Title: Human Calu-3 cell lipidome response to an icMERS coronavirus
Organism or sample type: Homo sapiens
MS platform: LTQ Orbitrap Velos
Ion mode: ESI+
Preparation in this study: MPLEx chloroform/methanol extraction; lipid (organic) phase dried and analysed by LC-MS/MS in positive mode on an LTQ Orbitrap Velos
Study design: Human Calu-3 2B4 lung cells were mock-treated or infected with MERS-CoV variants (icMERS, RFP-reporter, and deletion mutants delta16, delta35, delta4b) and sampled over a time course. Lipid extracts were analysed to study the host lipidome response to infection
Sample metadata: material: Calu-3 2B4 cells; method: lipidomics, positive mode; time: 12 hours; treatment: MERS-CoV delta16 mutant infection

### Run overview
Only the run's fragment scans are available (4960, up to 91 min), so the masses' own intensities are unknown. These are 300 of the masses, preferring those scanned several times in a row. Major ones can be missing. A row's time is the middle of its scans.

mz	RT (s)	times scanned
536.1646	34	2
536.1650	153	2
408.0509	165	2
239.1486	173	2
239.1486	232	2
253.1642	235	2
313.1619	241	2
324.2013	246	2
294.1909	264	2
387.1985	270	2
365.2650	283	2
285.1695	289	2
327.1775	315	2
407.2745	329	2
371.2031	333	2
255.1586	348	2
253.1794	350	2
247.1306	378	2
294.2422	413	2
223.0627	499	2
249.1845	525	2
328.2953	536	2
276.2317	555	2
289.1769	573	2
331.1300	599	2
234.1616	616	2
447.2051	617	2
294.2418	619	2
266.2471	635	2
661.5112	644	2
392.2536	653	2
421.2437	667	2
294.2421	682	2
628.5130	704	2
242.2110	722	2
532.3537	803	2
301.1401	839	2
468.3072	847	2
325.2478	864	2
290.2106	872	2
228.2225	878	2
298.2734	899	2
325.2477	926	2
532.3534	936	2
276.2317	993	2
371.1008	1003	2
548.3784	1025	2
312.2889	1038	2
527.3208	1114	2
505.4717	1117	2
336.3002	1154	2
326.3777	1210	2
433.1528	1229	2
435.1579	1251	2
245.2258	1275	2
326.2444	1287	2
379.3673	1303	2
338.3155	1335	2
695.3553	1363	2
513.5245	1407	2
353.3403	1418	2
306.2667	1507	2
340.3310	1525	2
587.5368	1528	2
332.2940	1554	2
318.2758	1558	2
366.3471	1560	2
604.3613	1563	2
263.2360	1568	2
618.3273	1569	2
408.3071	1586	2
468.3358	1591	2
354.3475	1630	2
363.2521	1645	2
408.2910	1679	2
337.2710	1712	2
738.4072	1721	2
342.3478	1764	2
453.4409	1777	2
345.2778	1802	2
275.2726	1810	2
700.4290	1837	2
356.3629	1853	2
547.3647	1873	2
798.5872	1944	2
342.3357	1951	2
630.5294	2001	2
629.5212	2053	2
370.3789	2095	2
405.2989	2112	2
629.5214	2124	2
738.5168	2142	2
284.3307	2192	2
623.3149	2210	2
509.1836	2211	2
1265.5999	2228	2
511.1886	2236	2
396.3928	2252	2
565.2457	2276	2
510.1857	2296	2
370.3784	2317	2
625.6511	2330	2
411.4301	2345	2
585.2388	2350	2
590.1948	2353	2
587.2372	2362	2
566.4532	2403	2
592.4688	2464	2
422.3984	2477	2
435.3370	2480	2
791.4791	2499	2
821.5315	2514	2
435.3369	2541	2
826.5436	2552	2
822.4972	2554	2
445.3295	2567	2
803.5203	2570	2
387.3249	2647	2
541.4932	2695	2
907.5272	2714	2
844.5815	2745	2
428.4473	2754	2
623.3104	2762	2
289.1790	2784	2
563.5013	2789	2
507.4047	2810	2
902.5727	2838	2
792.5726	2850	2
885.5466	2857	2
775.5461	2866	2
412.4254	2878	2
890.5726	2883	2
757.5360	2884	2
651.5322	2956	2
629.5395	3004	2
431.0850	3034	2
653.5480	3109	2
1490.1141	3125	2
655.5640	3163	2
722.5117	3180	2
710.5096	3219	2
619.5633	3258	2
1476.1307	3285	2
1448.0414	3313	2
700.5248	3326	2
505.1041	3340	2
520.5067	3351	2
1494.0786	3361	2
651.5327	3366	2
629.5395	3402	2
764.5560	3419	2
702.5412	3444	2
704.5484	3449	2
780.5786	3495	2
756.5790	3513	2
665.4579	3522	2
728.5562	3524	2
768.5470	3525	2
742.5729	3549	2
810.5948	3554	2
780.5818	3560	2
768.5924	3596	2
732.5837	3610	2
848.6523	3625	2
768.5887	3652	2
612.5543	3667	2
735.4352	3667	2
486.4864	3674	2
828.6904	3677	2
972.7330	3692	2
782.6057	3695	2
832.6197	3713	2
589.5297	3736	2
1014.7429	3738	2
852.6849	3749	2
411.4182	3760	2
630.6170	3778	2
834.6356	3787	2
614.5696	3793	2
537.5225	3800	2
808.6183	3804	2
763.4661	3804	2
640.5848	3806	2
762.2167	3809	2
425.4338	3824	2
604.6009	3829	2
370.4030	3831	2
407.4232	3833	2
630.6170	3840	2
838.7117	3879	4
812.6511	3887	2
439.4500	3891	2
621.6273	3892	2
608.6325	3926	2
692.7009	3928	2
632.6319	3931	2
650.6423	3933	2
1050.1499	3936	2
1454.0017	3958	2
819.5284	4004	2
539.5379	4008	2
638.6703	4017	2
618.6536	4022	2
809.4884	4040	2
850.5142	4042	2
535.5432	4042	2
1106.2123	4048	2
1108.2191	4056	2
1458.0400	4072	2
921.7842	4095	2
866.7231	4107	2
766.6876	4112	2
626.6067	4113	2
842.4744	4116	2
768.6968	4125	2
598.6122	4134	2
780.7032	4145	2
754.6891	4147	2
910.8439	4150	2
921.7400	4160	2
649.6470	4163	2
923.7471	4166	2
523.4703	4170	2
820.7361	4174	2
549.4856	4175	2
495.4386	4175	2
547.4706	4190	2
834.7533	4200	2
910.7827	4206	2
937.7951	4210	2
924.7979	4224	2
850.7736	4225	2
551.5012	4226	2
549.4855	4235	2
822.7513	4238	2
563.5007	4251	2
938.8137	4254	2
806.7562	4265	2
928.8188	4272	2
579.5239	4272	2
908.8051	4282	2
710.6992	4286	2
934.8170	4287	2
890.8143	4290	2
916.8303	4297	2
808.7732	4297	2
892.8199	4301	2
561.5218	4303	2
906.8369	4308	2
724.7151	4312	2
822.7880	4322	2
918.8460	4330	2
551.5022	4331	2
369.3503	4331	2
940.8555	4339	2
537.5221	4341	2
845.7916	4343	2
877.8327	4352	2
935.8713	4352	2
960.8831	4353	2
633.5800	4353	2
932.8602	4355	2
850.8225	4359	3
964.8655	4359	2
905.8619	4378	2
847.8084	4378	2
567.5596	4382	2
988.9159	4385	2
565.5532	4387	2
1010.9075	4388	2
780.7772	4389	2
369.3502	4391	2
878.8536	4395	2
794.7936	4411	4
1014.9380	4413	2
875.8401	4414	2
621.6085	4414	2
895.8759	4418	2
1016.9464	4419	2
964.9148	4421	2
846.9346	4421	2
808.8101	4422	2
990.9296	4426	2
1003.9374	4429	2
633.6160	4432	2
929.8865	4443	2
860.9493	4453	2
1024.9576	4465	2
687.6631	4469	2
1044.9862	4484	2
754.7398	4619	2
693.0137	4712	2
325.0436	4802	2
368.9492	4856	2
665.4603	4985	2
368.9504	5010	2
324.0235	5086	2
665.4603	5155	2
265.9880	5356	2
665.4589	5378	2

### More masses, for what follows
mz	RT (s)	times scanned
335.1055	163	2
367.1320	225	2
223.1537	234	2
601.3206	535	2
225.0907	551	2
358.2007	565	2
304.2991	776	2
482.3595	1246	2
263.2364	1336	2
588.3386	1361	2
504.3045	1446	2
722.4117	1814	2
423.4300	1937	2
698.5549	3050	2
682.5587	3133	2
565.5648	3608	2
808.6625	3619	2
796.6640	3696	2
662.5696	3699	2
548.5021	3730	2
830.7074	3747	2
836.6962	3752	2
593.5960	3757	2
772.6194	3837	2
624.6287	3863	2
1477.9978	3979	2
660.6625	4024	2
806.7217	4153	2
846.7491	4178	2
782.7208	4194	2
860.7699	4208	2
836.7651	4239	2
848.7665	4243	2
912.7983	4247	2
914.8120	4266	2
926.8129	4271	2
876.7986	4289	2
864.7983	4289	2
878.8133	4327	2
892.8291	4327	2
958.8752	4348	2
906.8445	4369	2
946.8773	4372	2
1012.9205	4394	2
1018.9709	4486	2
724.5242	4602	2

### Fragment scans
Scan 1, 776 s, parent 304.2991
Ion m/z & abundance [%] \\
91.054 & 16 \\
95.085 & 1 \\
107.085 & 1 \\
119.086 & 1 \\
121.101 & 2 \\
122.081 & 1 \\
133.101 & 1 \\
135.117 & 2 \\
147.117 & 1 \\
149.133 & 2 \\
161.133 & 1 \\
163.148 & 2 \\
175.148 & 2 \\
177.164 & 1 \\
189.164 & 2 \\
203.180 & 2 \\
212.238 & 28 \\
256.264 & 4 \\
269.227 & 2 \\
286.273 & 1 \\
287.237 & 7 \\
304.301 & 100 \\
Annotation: Benzododecinium, CCCCCCCCCCCC[N+](C)(C)Cc1ccccc1 or a close isomer (C21H38N, [M]+). Confidence 0.97. Likely class: Benzene and substituted derivatives.
Peak assignments:
91.054 C7H7+
121.101 C9H13+
133.101 C10H13+
135.117 C10H15+
149.133 C11H17+
163.148 C12H19+
175.148 C13H19+
177.164 C13H21+
189.164 C14H21+
203.180 C15H23+
212.238 C14H30N+ (C7H8 lost)
304.301 C21H38N+ (precursor)

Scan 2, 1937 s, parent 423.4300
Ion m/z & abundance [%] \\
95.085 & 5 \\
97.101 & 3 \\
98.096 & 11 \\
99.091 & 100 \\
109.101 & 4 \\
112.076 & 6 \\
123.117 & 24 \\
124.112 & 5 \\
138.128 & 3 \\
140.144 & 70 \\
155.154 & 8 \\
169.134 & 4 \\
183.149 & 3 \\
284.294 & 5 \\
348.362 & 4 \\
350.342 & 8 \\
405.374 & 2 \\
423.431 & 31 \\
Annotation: [M+H]+ of C27H54N2O; a weak lead is N-(2,2,6,6-tetramethylpiperidin-4-yl)octadecanamide, CCCCCCCCCCCCCCCCCC(=O)NC1CC(C)(C)NC(C)(C)C1 or something close to it. Confidence 0.65.
Peak assignments:
95.085 C7H11+
98.096 C6H12N+
99.091 C5H11N2+
109.101 C8H13+
112.076 C6H10NO+
123.117 C9H15+
124.112 C8H14N+
140.144 C9H18N+
155.154 C9H19N2+
169.134 C9H17N2O+
284.294 C18H38NO+
348.362 C24H46N+ (C3H9NO lost)
350.342 C23H44NO+ (C4H11N lost)
423.431 C27H55N2O+ (precursor)

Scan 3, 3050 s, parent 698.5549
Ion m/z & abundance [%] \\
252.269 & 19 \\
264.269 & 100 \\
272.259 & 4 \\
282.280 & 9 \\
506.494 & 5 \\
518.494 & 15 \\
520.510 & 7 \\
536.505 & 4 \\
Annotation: Lipid: HexCer 18:1;O2/16:1 (C40H75NO8, [M+H]+).
Peak assignments:
252.269 C17H34N+
264.269 C18H34N+
282.280 C18H36NO+
506.494 C33H64NO2+
518.494 C34H64NO2+
520.510 C34H66NO2+

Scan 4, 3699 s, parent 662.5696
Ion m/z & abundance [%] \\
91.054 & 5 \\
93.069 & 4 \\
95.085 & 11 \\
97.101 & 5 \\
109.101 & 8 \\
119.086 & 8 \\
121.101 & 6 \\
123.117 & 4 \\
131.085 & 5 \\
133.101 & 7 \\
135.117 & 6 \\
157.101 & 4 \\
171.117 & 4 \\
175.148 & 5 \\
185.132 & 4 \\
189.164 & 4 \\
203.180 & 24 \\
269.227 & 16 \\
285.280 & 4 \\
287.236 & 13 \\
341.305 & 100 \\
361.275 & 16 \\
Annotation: DG 18:0_20:4, C41H72O5, [M+NH4]+ (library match). Belongs to diacylglycerol.
Peak assignments:
91.054 C7H7+
93.069 C7H9+
95.085 C7H11+
97.101 C7H13+
109.101 C8H13+
119.086 C9H11+
121.101 C9H13+
123.117 C9H15+
131.085 C10H11+
133.101 C10H13+
135.117 C10H15+
157.101 C12H13+
171.117 C13H15+
175.148 C13H19+
185.132 C14H17+
189.164 C14H21+
203.180 C15H23+
269.227 C20H29+
285.280 C18H37O2+
287.236 C20H31O+
341.305 C21H41O3+
361.275 C23H37O3+

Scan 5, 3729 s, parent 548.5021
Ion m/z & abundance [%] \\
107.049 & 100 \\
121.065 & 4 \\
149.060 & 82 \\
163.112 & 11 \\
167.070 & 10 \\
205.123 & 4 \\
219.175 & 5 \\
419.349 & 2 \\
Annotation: Likely Irganox 1076, CCCCCCCCCCCCCCCCCCOC(=O)CCc1cc(C(C)(C)C)c(O)c(C(C)(C)C)c1 or a close isomer (C35H62O3, [M+NH4]+). Confidence 0.81. Likely class: Fatty Acyls.
Peak assignments:
107.049 C7H7O+
121.065 C8H9O+
149.060 C9H9O2+
163.112 C11H15O+
167.070 C9H11O3+
219.175 C15H23O+

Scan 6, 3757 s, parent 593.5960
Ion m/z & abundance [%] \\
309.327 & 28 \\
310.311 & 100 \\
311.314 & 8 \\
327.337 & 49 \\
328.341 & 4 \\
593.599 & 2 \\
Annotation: Likely CCCCCCCCCCCCCCCCCC(=O)NCCNC(=O)CCCCCCCCCCCCCCCCC or a close isomer (C38H76N2O2, [M+H]+). Confidence 0.75. Likely class: Fatty Acyls.
Peak assignments:
309.327 C20H41N2+
310.311 C20H40NO+
327.337 C20H43N2O+
593.599 C38H77N2O2+ (precursor)

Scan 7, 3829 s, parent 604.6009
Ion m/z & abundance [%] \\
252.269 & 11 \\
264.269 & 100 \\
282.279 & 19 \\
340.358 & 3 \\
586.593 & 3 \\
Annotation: Level 3: Cer 18:1;O2/22:0 | C40H79NO3 | [M+H-H2O]+.
Peak assignments:
252.269 C17H34N+
264.269 C18H34N+
282.279 C18H36NO+

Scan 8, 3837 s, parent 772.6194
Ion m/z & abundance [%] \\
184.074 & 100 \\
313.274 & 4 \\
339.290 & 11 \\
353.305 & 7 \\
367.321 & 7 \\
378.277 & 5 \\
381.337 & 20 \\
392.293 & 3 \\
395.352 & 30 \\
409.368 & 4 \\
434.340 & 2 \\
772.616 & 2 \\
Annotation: Lipid: PC O-36:2 (C44H86NO7P, [M+H]+).
Peak assignments:
184.074 C5H15NO4P+
339.290 C21H39O3+
353.305 C22H41O3+
367.321 C23H43O3+
378.277 C19H41NO4P+
381.337 C24H45O3+
395.352 C25H47O3+
772.616 C44H87NO7P+ (precursor)

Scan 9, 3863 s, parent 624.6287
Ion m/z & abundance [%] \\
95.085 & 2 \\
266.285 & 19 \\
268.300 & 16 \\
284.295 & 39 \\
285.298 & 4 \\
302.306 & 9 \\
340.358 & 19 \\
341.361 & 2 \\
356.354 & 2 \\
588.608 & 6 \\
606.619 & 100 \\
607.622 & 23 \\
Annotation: Cer 40:0;O2, C40H81NO3, [M+H]+ (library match). Sum composition; the individual chains are not resolved. Compound class: ceramide.
Peak assignments:
95.085 C7H11+
266.285 C18H36N+
268.300 C18H38N+
284.295 C18H38NO+
302.306 C18H40NO2+
340.358 C22H46NO+
588.608 C40H78NO+ (2 H2O lost)
606.619 C40H80NO2+ (H2O lost)

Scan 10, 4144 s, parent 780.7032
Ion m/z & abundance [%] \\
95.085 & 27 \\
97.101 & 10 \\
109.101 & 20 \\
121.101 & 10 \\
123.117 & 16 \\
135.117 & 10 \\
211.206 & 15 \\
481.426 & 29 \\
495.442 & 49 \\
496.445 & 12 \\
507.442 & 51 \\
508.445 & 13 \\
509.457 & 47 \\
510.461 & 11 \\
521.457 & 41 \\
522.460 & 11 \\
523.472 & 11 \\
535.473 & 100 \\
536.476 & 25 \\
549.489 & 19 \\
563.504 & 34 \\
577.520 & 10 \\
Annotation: triacylglycerol; TG 45:1; C48H90O6; [M+NH4]+.
Peak assignments:
95.085 C7H11+
97.101 C7H13+
109.101 C8H13+
121.101 C9H13+
123.117 C9H15+
135.117 C10H15+
211.206 C14H27O+
481.426 C30H57O4+
495.442 C31H59O4+
507.442 C32H59O4+
509.457 C32H61O4+
521.457 C33H61O4+
523.472 C33H63O4+
535.473 C34H63O4+
549.489 C35H65O4+
563.504 C36H67O4+
577.520 C37H69O4+

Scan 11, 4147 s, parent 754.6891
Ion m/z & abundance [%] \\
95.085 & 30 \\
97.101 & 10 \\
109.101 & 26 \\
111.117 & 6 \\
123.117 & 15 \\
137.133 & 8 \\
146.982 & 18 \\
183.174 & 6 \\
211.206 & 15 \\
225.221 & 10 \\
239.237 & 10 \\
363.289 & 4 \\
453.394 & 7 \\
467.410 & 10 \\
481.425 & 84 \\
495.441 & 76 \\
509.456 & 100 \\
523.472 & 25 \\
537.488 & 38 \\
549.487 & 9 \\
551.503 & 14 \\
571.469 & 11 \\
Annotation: Level 3: TG 43:0 | C46H88O6 | [M+NH4]+.
Peak assignments:
95.085 C7H11+
97.101 C7H13+
109.101 C8H13+
111.117 C8H15+
123.117 C9H15+
137.133 C10H17+
183.174 C12H23O+
211.206 C14H27O+
225.221 C15H29O+
239.237 C16H31O+
363.289 C23H39O3+
453.394 C28H53O4+
467.410 C29H55O4+
481.425 C30H57O4+
495.441 C31H59O4+
509.456 C32H61O4+
523.472 C33H63O4+
537.488 C34H65O4+
551.503 C35H67O4+

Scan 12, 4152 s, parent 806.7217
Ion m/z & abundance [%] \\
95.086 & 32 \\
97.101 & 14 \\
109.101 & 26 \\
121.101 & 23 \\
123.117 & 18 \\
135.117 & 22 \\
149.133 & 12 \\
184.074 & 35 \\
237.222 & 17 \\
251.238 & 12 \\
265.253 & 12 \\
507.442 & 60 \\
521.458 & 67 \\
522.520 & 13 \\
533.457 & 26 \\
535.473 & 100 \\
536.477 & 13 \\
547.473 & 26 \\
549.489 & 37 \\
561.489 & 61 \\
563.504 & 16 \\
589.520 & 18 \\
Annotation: Level 3: TG 47:2 | C50H92O6 | [M+NH4]+.
Peak assignments:
95.086 C7H11+
97.101 C7H13+
109.101 C8H13+
121.101 C9H13+
123.117 C9H15+
135.117 C10H15+
149.133 C11H17+
237.222 C16H29O+
251.238 C17H31O+
265.253 C18H33O+
507.442 C32H59O4+
521.458 C33H61O4+
533.457 C34H61O4+
535.473 C34H63O4+
547.473 C35H63O4+
549.489 C35H65O4+
561.489 C36H65O4+
563.504 C36H67O4+
589.520 C38H69O4+

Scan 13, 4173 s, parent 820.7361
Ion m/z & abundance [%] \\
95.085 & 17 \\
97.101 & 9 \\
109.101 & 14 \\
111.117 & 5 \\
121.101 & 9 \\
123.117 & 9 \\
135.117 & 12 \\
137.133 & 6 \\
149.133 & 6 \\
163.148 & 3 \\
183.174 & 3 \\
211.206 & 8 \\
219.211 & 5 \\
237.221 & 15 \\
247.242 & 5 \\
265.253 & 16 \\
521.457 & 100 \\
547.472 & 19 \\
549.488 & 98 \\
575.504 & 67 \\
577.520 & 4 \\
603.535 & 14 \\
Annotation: Lipid: TG 48:2 (C51H94O6, [M+NH4]+). Sum composition; the individual chains are not resolved.
Peak assignments:
95.085 C7H11+
97.101 C7H13+
109.101 C8H13+
111.117 C8H15+
121.101 C9H13+
123.117 C9H15+
135.117 C10H15+
137.133 C10H17+
149.133 C11H17+
211.206 C14H27O+
219.211 C16H27+
237.221 C16H29O+
247.242 C18H31+
265.253 C18H33O+
521.457 C33H61O4+
547.472 C35H63O4+
549.488 C35H65O4+
575.504 C37H67O4+
603.535 C39H71O4+

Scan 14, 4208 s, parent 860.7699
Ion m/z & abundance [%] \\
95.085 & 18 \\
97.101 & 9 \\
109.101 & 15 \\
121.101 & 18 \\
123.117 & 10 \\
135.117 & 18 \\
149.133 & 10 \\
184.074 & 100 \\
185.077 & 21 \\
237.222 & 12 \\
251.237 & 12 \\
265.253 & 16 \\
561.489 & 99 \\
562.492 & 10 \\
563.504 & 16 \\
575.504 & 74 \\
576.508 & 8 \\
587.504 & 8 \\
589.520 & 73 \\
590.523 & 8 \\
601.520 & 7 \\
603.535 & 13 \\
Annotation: [M+NH4]+ of TG 51:3, C54H98O6 (rule-based lipid annotation).
Peak assignments:
95.085 C7H11+
97.101 C7H13+
109.101 C8H13+
121.101 C9H13+
123.117 C9H15+
135.117 C10H15+
149.133 C11H17+
237.222 C16H29O+
251.237 C17H31O+
265.253 C18H33O+
561.489 C36H65O4+
563.504 C36H67O4+
575.504 C37H67O4+
587.504 C38H67O4+
589.520 C38H69O4+
601.520 C39H69O4+
603.535 C39H71O4+

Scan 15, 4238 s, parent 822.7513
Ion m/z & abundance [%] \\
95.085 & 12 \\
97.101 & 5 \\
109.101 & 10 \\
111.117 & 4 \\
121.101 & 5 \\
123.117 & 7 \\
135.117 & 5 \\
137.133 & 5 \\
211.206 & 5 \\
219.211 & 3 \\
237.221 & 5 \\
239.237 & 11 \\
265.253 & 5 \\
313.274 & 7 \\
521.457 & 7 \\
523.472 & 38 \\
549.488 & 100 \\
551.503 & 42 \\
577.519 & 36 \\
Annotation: Level 3: TG 48:1 | C51H96O6 | [M+NH4]+.
Peak assignments:
95.085 C7H11+
97.101 C7H13+
109.101 C8H13+
121.101 C9H13+
123.117 C9H15+
135.117 C10H15+
137.133 C10H17+
211.206 C14H27O+
237.221 C16H29O+
239.237 C16H31O+
265.253 C18H33O+
313.274 C19H37O3+
521.457 C33H61O4+
523.472 C33H63O4+
549.488 C35H65O4+
551.503 C35H67O4+
577.519 C37H69O4+

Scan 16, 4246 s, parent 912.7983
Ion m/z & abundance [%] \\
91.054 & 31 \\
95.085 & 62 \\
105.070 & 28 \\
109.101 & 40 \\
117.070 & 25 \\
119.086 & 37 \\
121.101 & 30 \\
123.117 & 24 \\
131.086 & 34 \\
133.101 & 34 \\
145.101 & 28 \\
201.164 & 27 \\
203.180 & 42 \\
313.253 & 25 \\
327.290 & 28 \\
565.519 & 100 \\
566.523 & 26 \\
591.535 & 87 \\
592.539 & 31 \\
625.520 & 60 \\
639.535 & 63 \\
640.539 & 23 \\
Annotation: Level 3: TG 55:5 | C58H102O6 | [M+NH4]+.
Peak assignments:
91.054 C7H7+
95.085 C7H11+
105.070 C8H9+
109.101 C8H13+
117.070 C9H9+
119.086 C9H11+
121.101 C9H13+
123.117 C9H15+
131.086 C10H11+
133.101 C10H13+
145.101 C11H13+
201.164 C15H21+
203.180 C15H23+
313.253 C22H33O+
327.290 C20H39O3+
565.519 C36H69O4+
591.535 C38H71O4+
625.520 C41H69O4+
639.535 C42H71O4+

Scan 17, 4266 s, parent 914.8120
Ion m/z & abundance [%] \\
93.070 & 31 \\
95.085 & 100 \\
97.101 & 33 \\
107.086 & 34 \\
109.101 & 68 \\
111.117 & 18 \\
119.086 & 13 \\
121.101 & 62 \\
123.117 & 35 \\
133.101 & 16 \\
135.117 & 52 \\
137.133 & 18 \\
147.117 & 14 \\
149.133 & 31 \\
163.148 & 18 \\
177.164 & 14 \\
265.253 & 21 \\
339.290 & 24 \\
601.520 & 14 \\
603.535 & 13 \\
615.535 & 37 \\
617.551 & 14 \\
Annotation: [M+NH4]+ of TG 55:4, C58H104O6 (rule-based lipid annotation). Only the total of carbons and double bonds is known.
Peak assignments:
93.070 C7H9+
95.085 C7H11+
97.101 C7H13+
107.086 C8H11+
109.101 C8H13+
111.117 C8H15+
119.086 C9H11+
121.101 C9H13+
123.117 C9H15+
133.101 C10H13+
135.117 C10H15+
137.133 C10H17+
147.117 C11H15+
149.133 C11H17+
163.148 C12H19+
177.164 C13H21+
265.253 C18H33O+
339.290 C21H39O3+
601.520 C39H69O4+
603.535 C39H71O4+
615.535 C40H71O4+
617.551 C40H73O4+

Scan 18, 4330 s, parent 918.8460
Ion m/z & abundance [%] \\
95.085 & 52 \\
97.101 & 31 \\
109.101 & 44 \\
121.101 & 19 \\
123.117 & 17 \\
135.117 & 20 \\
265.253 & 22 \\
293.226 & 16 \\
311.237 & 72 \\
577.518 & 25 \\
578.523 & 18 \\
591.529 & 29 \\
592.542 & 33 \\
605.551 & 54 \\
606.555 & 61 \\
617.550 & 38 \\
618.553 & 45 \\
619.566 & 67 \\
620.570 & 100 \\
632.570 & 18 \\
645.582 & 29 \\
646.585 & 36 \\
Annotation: Level 3: TG 55:2 | C58H108O6 | [M+NH4]+.
Peak assignments:
95.085 C7H11+
97.101 C7H13+
109.101 C8H13+
121.101 C9H13+
123.117 C9H15+
135.117 C10H15+
265.253 C18H33O+
293.226 C22H29+
311.237 C22H31O+
577.518 C37H69O4+
605.551 C39H73O4+
617.550 C40H73O4+
619.566 C40H75O4+
645.582 C42H77O4+

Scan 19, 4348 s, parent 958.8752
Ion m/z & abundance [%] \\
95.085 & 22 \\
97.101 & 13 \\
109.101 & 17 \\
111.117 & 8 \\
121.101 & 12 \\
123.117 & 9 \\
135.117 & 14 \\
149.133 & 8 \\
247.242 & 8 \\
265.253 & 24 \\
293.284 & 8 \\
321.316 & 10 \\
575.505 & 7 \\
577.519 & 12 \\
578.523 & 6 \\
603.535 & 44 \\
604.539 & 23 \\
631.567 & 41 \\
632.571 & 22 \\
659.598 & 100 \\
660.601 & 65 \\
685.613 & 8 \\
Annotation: triacylglycerol; TG 58:3; C61H112O6; [M+NH4]+.
Peak assignments:
95.085 C7H11+
97.101 C7H13+
109.101 C8H13+
111.117 C8H15+
121.101 C9H13+
123.117 C9H15+
135.117 C10H15+
149.133 C11H17+
247.242 C18H31+
265.253 C18H33O+
293.284 C20H37O+
321.316 C22H41O+
575.505 C37H67O4+
577.519 C37H69O4+
603.535 C39H71O4+
631.567 C41H75O4+
659.598 C43H79O4+
685.613 C45H81O4+

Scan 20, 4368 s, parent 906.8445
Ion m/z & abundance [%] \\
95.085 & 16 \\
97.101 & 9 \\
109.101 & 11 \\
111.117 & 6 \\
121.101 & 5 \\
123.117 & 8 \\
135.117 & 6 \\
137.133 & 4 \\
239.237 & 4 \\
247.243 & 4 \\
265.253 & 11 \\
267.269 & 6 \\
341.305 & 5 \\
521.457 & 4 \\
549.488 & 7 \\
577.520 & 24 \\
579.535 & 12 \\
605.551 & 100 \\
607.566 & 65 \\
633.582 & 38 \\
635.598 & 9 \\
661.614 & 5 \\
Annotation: triacylglycerol; TG 54:1; C57H108O6; [M+NH4]+.
Peak assignments:
95.085 C7H11+
97.101 C7H13+
109.101 C8H13+
111.117 C8H15+
121.101 C9H13+
123.117 C9H15+
135.117 C10H15+
137.133 C10H17+
239.237 C16H31O+
265.253 C18H33O+
267.269 C18H35O+
341.305 C21H41O3+
549.488 C35H65O4+
577.520 C37H69O4+
579.535 C37H71O4+
605.551 C39H73O4+
607.566 C39H75O4+
633.582 C41H77O4+
635.598 C41H79O4+
661.614 C43H81O4+

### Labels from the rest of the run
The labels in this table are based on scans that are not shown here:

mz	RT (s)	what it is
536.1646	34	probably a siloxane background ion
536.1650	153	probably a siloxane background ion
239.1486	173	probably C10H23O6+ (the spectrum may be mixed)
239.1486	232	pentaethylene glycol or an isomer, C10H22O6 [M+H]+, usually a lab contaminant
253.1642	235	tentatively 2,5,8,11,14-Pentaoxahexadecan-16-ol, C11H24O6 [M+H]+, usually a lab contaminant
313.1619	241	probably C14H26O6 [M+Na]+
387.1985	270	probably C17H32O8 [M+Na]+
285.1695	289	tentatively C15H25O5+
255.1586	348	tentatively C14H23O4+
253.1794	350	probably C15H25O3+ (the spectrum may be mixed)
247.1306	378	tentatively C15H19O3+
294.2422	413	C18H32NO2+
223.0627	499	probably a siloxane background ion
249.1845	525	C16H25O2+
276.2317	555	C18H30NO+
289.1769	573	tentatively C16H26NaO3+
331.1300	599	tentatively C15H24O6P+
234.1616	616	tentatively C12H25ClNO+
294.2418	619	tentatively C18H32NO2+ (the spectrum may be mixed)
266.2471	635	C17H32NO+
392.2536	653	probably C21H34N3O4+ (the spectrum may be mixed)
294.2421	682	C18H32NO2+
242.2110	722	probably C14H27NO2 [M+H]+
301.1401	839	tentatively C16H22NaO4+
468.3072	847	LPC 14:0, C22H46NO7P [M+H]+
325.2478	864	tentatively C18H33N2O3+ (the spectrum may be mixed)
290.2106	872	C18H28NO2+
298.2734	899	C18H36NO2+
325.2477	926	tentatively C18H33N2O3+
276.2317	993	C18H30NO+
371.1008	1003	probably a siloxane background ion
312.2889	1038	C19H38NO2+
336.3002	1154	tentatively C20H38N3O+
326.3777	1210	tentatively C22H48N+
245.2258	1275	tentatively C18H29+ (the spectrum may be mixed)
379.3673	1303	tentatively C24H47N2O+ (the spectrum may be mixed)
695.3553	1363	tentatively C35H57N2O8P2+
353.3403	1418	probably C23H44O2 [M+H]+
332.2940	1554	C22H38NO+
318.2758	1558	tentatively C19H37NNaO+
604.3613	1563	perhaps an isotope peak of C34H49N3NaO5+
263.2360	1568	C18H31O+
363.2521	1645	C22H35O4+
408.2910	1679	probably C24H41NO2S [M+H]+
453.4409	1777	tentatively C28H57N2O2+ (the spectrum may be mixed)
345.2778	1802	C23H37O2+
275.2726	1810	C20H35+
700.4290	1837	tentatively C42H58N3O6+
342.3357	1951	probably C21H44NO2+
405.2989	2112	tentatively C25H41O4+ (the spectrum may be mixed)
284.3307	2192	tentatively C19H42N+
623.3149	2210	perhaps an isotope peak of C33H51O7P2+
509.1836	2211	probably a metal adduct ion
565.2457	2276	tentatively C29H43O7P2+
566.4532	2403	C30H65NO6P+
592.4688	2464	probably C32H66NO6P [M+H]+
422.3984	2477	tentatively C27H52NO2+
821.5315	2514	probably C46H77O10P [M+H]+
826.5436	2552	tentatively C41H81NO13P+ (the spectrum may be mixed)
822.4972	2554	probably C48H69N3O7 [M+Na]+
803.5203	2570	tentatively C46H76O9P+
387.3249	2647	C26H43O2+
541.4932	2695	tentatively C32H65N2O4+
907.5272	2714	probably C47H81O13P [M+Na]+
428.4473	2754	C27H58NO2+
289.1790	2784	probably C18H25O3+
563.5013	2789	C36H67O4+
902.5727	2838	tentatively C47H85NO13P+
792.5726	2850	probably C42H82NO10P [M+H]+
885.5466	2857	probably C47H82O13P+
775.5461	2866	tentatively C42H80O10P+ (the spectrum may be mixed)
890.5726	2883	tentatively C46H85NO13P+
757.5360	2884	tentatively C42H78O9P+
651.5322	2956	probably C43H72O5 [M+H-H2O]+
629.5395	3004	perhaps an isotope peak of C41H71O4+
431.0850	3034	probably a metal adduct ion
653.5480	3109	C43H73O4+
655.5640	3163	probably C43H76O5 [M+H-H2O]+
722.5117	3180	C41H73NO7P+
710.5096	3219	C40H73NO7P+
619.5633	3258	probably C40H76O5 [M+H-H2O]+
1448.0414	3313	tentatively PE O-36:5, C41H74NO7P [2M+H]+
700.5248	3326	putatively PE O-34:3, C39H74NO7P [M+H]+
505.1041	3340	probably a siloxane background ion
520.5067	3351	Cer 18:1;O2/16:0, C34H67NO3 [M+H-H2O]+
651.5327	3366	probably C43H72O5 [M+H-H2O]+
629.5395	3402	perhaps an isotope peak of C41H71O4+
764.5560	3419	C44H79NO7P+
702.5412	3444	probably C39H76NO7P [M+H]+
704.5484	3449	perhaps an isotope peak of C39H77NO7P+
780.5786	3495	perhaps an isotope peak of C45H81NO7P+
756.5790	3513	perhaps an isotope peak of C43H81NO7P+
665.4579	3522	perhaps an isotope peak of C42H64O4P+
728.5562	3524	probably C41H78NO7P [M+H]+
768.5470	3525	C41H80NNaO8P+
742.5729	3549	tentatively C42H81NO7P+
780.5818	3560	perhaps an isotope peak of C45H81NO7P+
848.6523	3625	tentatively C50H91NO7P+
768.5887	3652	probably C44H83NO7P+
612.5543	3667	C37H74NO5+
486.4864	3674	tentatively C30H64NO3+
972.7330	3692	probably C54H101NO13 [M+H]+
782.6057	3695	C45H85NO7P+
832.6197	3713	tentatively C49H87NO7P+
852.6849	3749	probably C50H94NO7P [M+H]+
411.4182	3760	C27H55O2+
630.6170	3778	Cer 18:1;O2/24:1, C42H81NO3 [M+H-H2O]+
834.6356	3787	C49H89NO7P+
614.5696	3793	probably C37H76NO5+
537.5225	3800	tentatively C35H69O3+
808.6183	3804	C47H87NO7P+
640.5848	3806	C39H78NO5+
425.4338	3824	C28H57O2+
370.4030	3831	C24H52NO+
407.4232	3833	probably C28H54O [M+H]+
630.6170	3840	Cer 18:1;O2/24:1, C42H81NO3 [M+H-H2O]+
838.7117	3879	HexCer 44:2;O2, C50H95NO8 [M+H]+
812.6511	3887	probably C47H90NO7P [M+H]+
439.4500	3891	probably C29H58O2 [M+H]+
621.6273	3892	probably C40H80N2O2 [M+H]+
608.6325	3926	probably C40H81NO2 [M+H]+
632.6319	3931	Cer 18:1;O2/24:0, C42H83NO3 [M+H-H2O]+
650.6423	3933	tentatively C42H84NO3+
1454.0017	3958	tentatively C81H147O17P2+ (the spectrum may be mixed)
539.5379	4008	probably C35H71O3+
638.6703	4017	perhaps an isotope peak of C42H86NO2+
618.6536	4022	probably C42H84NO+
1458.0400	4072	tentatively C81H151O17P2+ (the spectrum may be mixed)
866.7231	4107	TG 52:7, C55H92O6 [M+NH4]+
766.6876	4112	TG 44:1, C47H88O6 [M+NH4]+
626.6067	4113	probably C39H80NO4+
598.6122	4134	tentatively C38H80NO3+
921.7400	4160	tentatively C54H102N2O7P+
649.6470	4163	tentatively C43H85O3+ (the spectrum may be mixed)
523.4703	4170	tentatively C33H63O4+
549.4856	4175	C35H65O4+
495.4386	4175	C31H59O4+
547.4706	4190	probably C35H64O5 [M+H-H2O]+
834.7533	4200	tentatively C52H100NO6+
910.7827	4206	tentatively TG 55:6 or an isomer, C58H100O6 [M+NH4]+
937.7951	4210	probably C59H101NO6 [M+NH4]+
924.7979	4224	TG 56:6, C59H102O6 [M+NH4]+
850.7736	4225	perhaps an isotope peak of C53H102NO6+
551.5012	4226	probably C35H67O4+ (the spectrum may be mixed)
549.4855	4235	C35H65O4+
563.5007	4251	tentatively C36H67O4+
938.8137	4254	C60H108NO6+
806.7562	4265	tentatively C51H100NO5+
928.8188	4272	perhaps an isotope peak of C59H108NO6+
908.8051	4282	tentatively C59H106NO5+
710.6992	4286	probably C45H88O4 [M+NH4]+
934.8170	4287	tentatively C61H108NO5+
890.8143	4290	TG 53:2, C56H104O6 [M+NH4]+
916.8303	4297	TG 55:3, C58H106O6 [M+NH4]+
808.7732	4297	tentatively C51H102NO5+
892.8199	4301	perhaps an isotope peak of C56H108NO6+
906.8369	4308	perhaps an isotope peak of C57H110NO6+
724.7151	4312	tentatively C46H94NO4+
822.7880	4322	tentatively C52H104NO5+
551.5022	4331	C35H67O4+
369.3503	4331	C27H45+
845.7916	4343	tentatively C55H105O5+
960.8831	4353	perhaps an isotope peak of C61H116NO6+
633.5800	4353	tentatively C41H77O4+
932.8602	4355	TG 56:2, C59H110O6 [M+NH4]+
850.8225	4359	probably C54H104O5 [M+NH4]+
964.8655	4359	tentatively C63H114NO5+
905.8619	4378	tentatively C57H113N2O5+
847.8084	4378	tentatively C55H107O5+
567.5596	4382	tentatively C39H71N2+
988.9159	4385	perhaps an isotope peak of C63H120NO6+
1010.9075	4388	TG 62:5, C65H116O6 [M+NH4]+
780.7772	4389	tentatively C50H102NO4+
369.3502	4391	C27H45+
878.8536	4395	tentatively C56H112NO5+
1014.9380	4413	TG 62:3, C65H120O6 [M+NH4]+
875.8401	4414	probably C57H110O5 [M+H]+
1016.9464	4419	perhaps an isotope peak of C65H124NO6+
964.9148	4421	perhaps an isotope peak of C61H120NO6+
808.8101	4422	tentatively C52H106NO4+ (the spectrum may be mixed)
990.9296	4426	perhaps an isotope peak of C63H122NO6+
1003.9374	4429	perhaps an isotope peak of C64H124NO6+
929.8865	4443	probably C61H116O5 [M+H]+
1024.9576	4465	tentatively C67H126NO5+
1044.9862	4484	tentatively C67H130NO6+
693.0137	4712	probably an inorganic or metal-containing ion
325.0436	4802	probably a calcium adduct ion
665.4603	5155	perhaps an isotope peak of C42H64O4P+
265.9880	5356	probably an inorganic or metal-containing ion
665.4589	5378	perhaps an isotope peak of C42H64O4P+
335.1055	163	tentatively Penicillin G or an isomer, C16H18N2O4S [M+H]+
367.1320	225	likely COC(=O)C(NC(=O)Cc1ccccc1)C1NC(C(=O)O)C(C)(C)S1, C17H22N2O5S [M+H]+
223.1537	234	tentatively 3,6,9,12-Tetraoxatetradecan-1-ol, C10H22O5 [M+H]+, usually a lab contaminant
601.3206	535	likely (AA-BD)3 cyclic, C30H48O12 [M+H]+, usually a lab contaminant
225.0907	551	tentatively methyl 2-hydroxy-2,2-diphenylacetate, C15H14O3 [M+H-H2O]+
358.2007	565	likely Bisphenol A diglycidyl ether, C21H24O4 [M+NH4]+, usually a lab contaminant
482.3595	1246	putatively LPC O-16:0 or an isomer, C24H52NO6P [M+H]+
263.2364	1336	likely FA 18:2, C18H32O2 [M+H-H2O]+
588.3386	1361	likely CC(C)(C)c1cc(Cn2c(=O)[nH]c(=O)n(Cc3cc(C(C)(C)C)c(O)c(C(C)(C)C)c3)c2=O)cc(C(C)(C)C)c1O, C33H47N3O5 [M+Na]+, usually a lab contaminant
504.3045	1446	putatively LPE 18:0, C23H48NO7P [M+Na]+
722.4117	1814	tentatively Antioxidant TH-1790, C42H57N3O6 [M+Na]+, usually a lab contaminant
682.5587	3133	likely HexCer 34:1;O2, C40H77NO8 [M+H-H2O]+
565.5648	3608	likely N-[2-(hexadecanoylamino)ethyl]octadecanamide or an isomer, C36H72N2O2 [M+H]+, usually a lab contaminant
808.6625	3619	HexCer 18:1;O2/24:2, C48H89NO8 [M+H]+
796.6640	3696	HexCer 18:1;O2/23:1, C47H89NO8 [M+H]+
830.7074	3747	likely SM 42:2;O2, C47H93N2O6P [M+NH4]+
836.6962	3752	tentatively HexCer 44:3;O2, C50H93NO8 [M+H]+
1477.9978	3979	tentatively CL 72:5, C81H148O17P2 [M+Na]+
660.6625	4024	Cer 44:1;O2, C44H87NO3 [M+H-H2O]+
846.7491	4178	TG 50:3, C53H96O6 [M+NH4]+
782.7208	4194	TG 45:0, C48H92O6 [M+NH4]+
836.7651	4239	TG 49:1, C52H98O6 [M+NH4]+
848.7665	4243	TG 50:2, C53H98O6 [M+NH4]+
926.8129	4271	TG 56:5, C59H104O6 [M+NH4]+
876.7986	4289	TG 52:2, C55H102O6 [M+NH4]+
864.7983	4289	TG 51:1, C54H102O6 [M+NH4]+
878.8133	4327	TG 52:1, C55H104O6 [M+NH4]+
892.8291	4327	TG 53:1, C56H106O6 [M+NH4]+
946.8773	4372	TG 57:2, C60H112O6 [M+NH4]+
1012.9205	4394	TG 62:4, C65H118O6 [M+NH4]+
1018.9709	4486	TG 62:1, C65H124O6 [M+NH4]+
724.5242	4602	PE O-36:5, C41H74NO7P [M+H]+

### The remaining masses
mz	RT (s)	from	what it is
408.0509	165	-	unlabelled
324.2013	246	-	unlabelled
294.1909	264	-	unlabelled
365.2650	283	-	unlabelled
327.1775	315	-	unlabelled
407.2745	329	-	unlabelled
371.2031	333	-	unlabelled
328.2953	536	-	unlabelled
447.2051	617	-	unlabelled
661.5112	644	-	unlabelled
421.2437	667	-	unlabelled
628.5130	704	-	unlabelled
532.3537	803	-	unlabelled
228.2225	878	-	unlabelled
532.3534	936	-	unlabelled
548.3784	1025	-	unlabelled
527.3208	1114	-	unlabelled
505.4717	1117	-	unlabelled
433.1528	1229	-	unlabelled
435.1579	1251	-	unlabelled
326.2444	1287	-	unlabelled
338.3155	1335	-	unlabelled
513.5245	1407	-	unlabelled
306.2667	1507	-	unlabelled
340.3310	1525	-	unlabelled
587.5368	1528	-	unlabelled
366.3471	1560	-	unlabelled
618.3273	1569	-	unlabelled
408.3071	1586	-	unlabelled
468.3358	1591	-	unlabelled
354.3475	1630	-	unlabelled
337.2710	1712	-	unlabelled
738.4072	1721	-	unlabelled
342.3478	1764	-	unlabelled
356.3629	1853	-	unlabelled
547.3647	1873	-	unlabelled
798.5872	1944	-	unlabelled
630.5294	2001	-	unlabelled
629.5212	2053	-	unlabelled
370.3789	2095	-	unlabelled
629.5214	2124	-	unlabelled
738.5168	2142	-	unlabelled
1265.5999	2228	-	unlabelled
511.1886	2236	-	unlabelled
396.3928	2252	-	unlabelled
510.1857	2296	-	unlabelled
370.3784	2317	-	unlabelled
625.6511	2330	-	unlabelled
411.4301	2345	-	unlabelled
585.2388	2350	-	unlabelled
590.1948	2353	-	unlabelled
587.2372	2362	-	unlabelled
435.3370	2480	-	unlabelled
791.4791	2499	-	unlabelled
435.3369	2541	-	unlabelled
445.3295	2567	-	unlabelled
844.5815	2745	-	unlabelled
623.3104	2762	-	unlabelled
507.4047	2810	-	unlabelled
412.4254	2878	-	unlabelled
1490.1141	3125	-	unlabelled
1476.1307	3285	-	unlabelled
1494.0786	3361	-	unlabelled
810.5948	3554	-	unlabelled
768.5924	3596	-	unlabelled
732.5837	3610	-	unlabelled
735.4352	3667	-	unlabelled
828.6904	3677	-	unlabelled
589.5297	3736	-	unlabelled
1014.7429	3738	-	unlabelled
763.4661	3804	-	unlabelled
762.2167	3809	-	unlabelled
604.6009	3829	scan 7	Cer 18:1;O2/22:0, C40H79NO3 [M+H-H2O]+
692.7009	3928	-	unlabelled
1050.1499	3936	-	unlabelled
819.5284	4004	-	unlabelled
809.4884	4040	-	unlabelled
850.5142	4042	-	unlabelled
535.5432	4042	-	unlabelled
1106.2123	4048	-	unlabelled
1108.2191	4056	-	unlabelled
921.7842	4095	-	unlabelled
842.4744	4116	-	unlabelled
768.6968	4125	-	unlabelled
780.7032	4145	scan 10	TG 45:1, C48H90O6 [M+NH4]+
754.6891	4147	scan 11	TG 43:0, C46H88O6 [M+NH4]+
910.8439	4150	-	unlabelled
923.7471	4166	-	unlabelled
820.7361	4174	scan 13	TG 48:2, C51H94O6 [M+NH4]+
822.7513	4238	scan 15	TG 48:1, C51H96O6 [M+NH4]+
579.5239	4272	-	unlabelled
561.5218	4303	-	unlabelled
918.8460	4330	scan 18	TG 55:2, C58H108O6 [M+NH4]+
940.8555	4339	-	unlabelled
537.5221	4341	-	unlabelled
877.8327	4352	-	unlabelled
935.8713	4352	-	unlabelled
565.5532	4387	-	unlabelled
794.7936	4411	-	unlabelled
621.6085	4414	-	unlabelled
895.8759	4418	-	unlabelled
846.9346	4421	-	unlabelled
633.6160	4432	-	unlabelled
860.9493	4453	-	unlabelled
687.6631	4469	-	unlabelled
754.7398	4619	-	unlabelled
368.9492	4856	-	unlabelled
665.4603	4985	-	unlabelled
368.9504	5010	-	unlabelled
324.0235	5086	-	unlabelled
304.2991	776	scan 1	Benzododecinium or an isomer, C21H38N [M]+, usually a lab contaminant
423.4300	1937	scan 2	tentatively N-(2,2,6,6-tetramethylpiperidin-4-yl)octadecanamide or an isomer, C27H54N2O [M+H]+, usually a lab contaminant
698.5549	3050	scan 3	HexCer 18:1;O2/16:1, C40H75NO8 [M+H]+
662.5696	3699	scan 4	putatively DG 18:0_20:4, C41H72O5 [M+NH4]+
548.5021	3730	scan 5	likely Irganox 1076 or an isomer, C35H62O3 [M+NH4]+, usually a lab contaminant
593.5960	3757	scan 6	likely CCCCCCCCCCCCCCCCCC(=O)NCCNC(=O)CCCCCCCCCCCCCCCCC or an isomer, C38H76N2O2 [M+H]+, usually a lab contaminant
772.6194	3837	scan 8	PC O-36:2, C44H86NO7P [M+H]+
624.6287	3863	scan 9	putatively Cer 40:0;O2, C40H81NO3 [M+H]+
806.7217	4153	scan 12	TG 47:2, C50H92O6 [M+NH4]+
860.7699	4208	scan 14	TG 51:3, C54H98O6 [M+NH4]+
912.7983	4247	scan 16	TG 55:5, C58H102O6 [M+NH4]+
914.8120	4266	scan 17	TG 55:4, C58H104O6 [M+NH4]+
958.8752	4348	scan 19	TG 58:3, C61H112O6 [M+NH4]+
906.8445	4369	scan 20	TG 54:1, C57H108O6 [M+NH4]+

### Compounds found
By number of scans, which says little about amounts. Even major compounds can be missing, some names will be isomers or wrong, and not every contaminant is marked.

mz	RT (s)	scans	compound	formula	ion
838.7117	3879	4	HexCer 44:2;O2	C50H95NO8	[M+H]+
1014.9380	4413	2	TG 62:3	C65H120O6	[M+NH4]+
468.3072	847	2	LPC 14:0	C22H46NO7P	[M+H]+
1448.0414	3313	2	tentatively PE O-36:5	C41H74NO7P	[2M+H]+
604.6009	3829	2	Cer 18:1;O2/22:0	C40H79NO3	[M+H-H2O]+
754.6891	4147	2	TG 43:0	C46H88O6	[M+NH4]+
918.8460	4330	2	TG 55:2	C58H108O6	[M+NH4]+
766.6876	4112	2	TG 44:1	C47H88O6	[M+NH4]+
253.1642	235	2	tentatively 2,5,8,11,14-Pentaoxahexadecan-16-ol, usually a lab contaminant	C11H24O6	[M+H]+
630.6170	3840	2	Cer 18:1;O2/24:1	C42H81NO3	[M+H-H2O]+
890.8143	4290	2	TG 53:2	C56H104O6	[M+NH4]+
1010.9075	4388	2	TG 62:5	C65H116O6	[M+NH4]+
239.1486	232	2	pentaethylene glycol or an isomer, usually a lab contaminant	C10H22O6	[M+H]+
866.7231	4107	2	TG 52:7	C55H92O6	[M+NH4]+
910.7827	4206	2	tentatively TG 55:6 or an isomer	C58H100O6	[M+NH4]+
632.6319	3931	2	Cer 18:1;O2/24:0	C42H83NO3	[M+H-H2O]+
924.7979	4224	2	TG 56:6	C59H102O6	[M+NH4]+
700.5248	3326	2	putatively PE O-34:3	C39H74NO7P	[M+H]+
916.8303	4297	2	TG 55:3	C58H106O6	[M+NH4]+
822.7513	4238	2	TG 48:1	C51H96O6	[M+NH4]+
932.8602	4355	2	TG 56:2	C59H110O6	[M+NH4]+
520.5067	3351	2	Cer 18:1;O2/16:0	C34H67NO3	[M+H-H2O]+
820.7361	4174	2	TG 48:2	C51H94O6	[M+NH4]+
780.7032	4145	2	TG 45:1	C48H90O6	[M+NH4]+
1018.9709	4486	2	TG 62:1	C65H124O6	[M+NH4]+
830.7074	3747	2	likely SM 42:2;O2	C47H93N2O6P	[M+NH4]+
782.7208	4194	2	TG 45:0	C48H92O6	[M+NH4]+
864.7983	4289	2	TG 51:1	C54H102O6	[M+NH4]+
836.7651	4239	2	TG 49:1	C52H98O6	[M+NH4]+
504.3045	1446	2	putatively LPE 18:0	C23H48NO7P	[M+Na]+
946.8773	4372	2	TG 57:2	C60H112O6	[M+NH4]+
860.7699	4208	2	TG 51:3	C54H98O6	[M+NH4]+
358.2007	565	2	likely Bisphenol A diglycidyl ether, usually a lab contaminant	C21H24O4	[M+NH4]+
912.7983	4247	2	TG 55:5	C58H102O6	[M+NH4]+
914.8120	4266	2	TG 55:4	C58H104O6	[M+NH4]+
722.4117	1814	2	tentatively Antioxidant TH-1790, usually a lab contaminant	C42H57N3O6	[M+Na]+
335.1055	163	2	tentatively Penicillin G or an isomer	C16H18N2O4S	[M+H]+
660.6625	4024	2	Cer 44:1;O2	C44H87NO3	[M+H-H2O]+
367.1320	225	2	likely COC(=O)C(NC(=O)Cc1ccccc1)C1NC(C(=O)O)C(C)(C)S1	C17H22N2O5S	[M+H]+
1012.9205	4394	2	TG 62:4	C65H118O6	[M+NH4]+
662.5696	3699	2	putatively DG 18:0_20:4	C41H72O5	[M+NH4]+
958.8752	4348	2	TG 58:3	C61H112O6	[M+NH4]+
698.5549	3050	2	HexCer 18:1;O2/16:1	C40H75NO8	[M+H]+
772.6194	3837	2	PC O-36:2	C44H86NO7P	[M+H]+
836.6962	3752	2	tentatively HexCer 44:3;O2	C50H93NO8	[M+H]+
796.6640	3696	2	HexCer 18:1;O2/23:1	C47H89NO8	[M+H]+
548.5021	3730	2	likely Irganox 1076 or an isomer, usually a lab contaminant	C35H62O3	[M+NH4]+
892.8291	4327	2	TG 53:1	C56H106O6	[M+NH4]+
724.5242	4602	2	PE O-36:5	C41H74NO7P	[M+H]+
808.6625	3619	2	HexCer 18:1;O2/24:2	C48H89NO8	[M+H]+
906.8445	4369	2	TG 54:1	C57H108O6	[M+NH4]+
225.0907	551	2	tentatively methyl 2-hydroxy-2,2-diphenylacetate	C15H14O3	[M+H-H2O]+
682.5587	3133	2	likely HexCer 34:1;O2	C40H77NO8	[M+H-H2O]+
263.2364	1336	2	likely FA 18:2	C18H32O2	[M+H-H2O]+
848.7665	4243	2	TG 50:2	C53H98O6	[M+NH4]+
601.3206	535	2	likely (AA-BD)3 cyclic, usually a lab contaminant	C30H48O12	[M+H]+
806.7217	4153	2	TG 47:2	C50H92O6	[M+NH4]+
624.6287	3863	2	putatively Cer 40:0;O2	C40H81NO3	[M+H]+
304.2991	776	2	Benzododecinium or an isomer, usually a lab contaminant	C21H38N	[M]+
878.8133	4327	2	TG 52:1	C55H104O6	[M+NH4]+
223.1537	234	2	tentatively 3,6,9,12-Tetraoxatetradecan-1-ol, usually a lab contaminant	C10H22O5	[M+H]+
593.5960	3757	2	likely CCCCCCCCCCCCCCCCCC(=O)NCCNC(=O)CCCCCCCCCCCCCCCCC or an isomer, usually a lab contaminant	C38H76N2O2	[M+H]+
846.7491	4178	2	TG 50:3	C53H96O6	[M+NH4]+
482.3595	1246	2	putatively LPC O-16:0 or an isomer	C24H52NO6P	[M+H]+
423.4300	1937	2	tentatively N-(2,2,6,6-tetramethylpiperidin-4-yl)octadecanamide or an isomer, usually a lab contaminant	C27H54N2O	[M+H]+
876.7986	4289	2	TG 52:2	C55H102O6	[M+NH4]+
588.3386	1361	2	likely CC(C)(C)c1cc(Cn2c(=O)[nH]c(=O)n(Cc3cc(C(C)(C)C)c(O)c(C(C)(C)C)c3)c2=O)cc(C(C)(C)C)c1O, usually a lab contaminant	C33H47N3O5	[M+Na]+
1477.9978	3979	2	tentatively CL 72:5	C81H148O17P2	[M+Na]+
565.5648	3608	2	likely N-[2-(hexadecanoylamino)ethyl]octadecanamide or an isomer, usually a lab contaminant	C36H72N2O2	[M+H]+
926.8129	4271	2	TG 56:5	C59H104O6	[M+NH4]+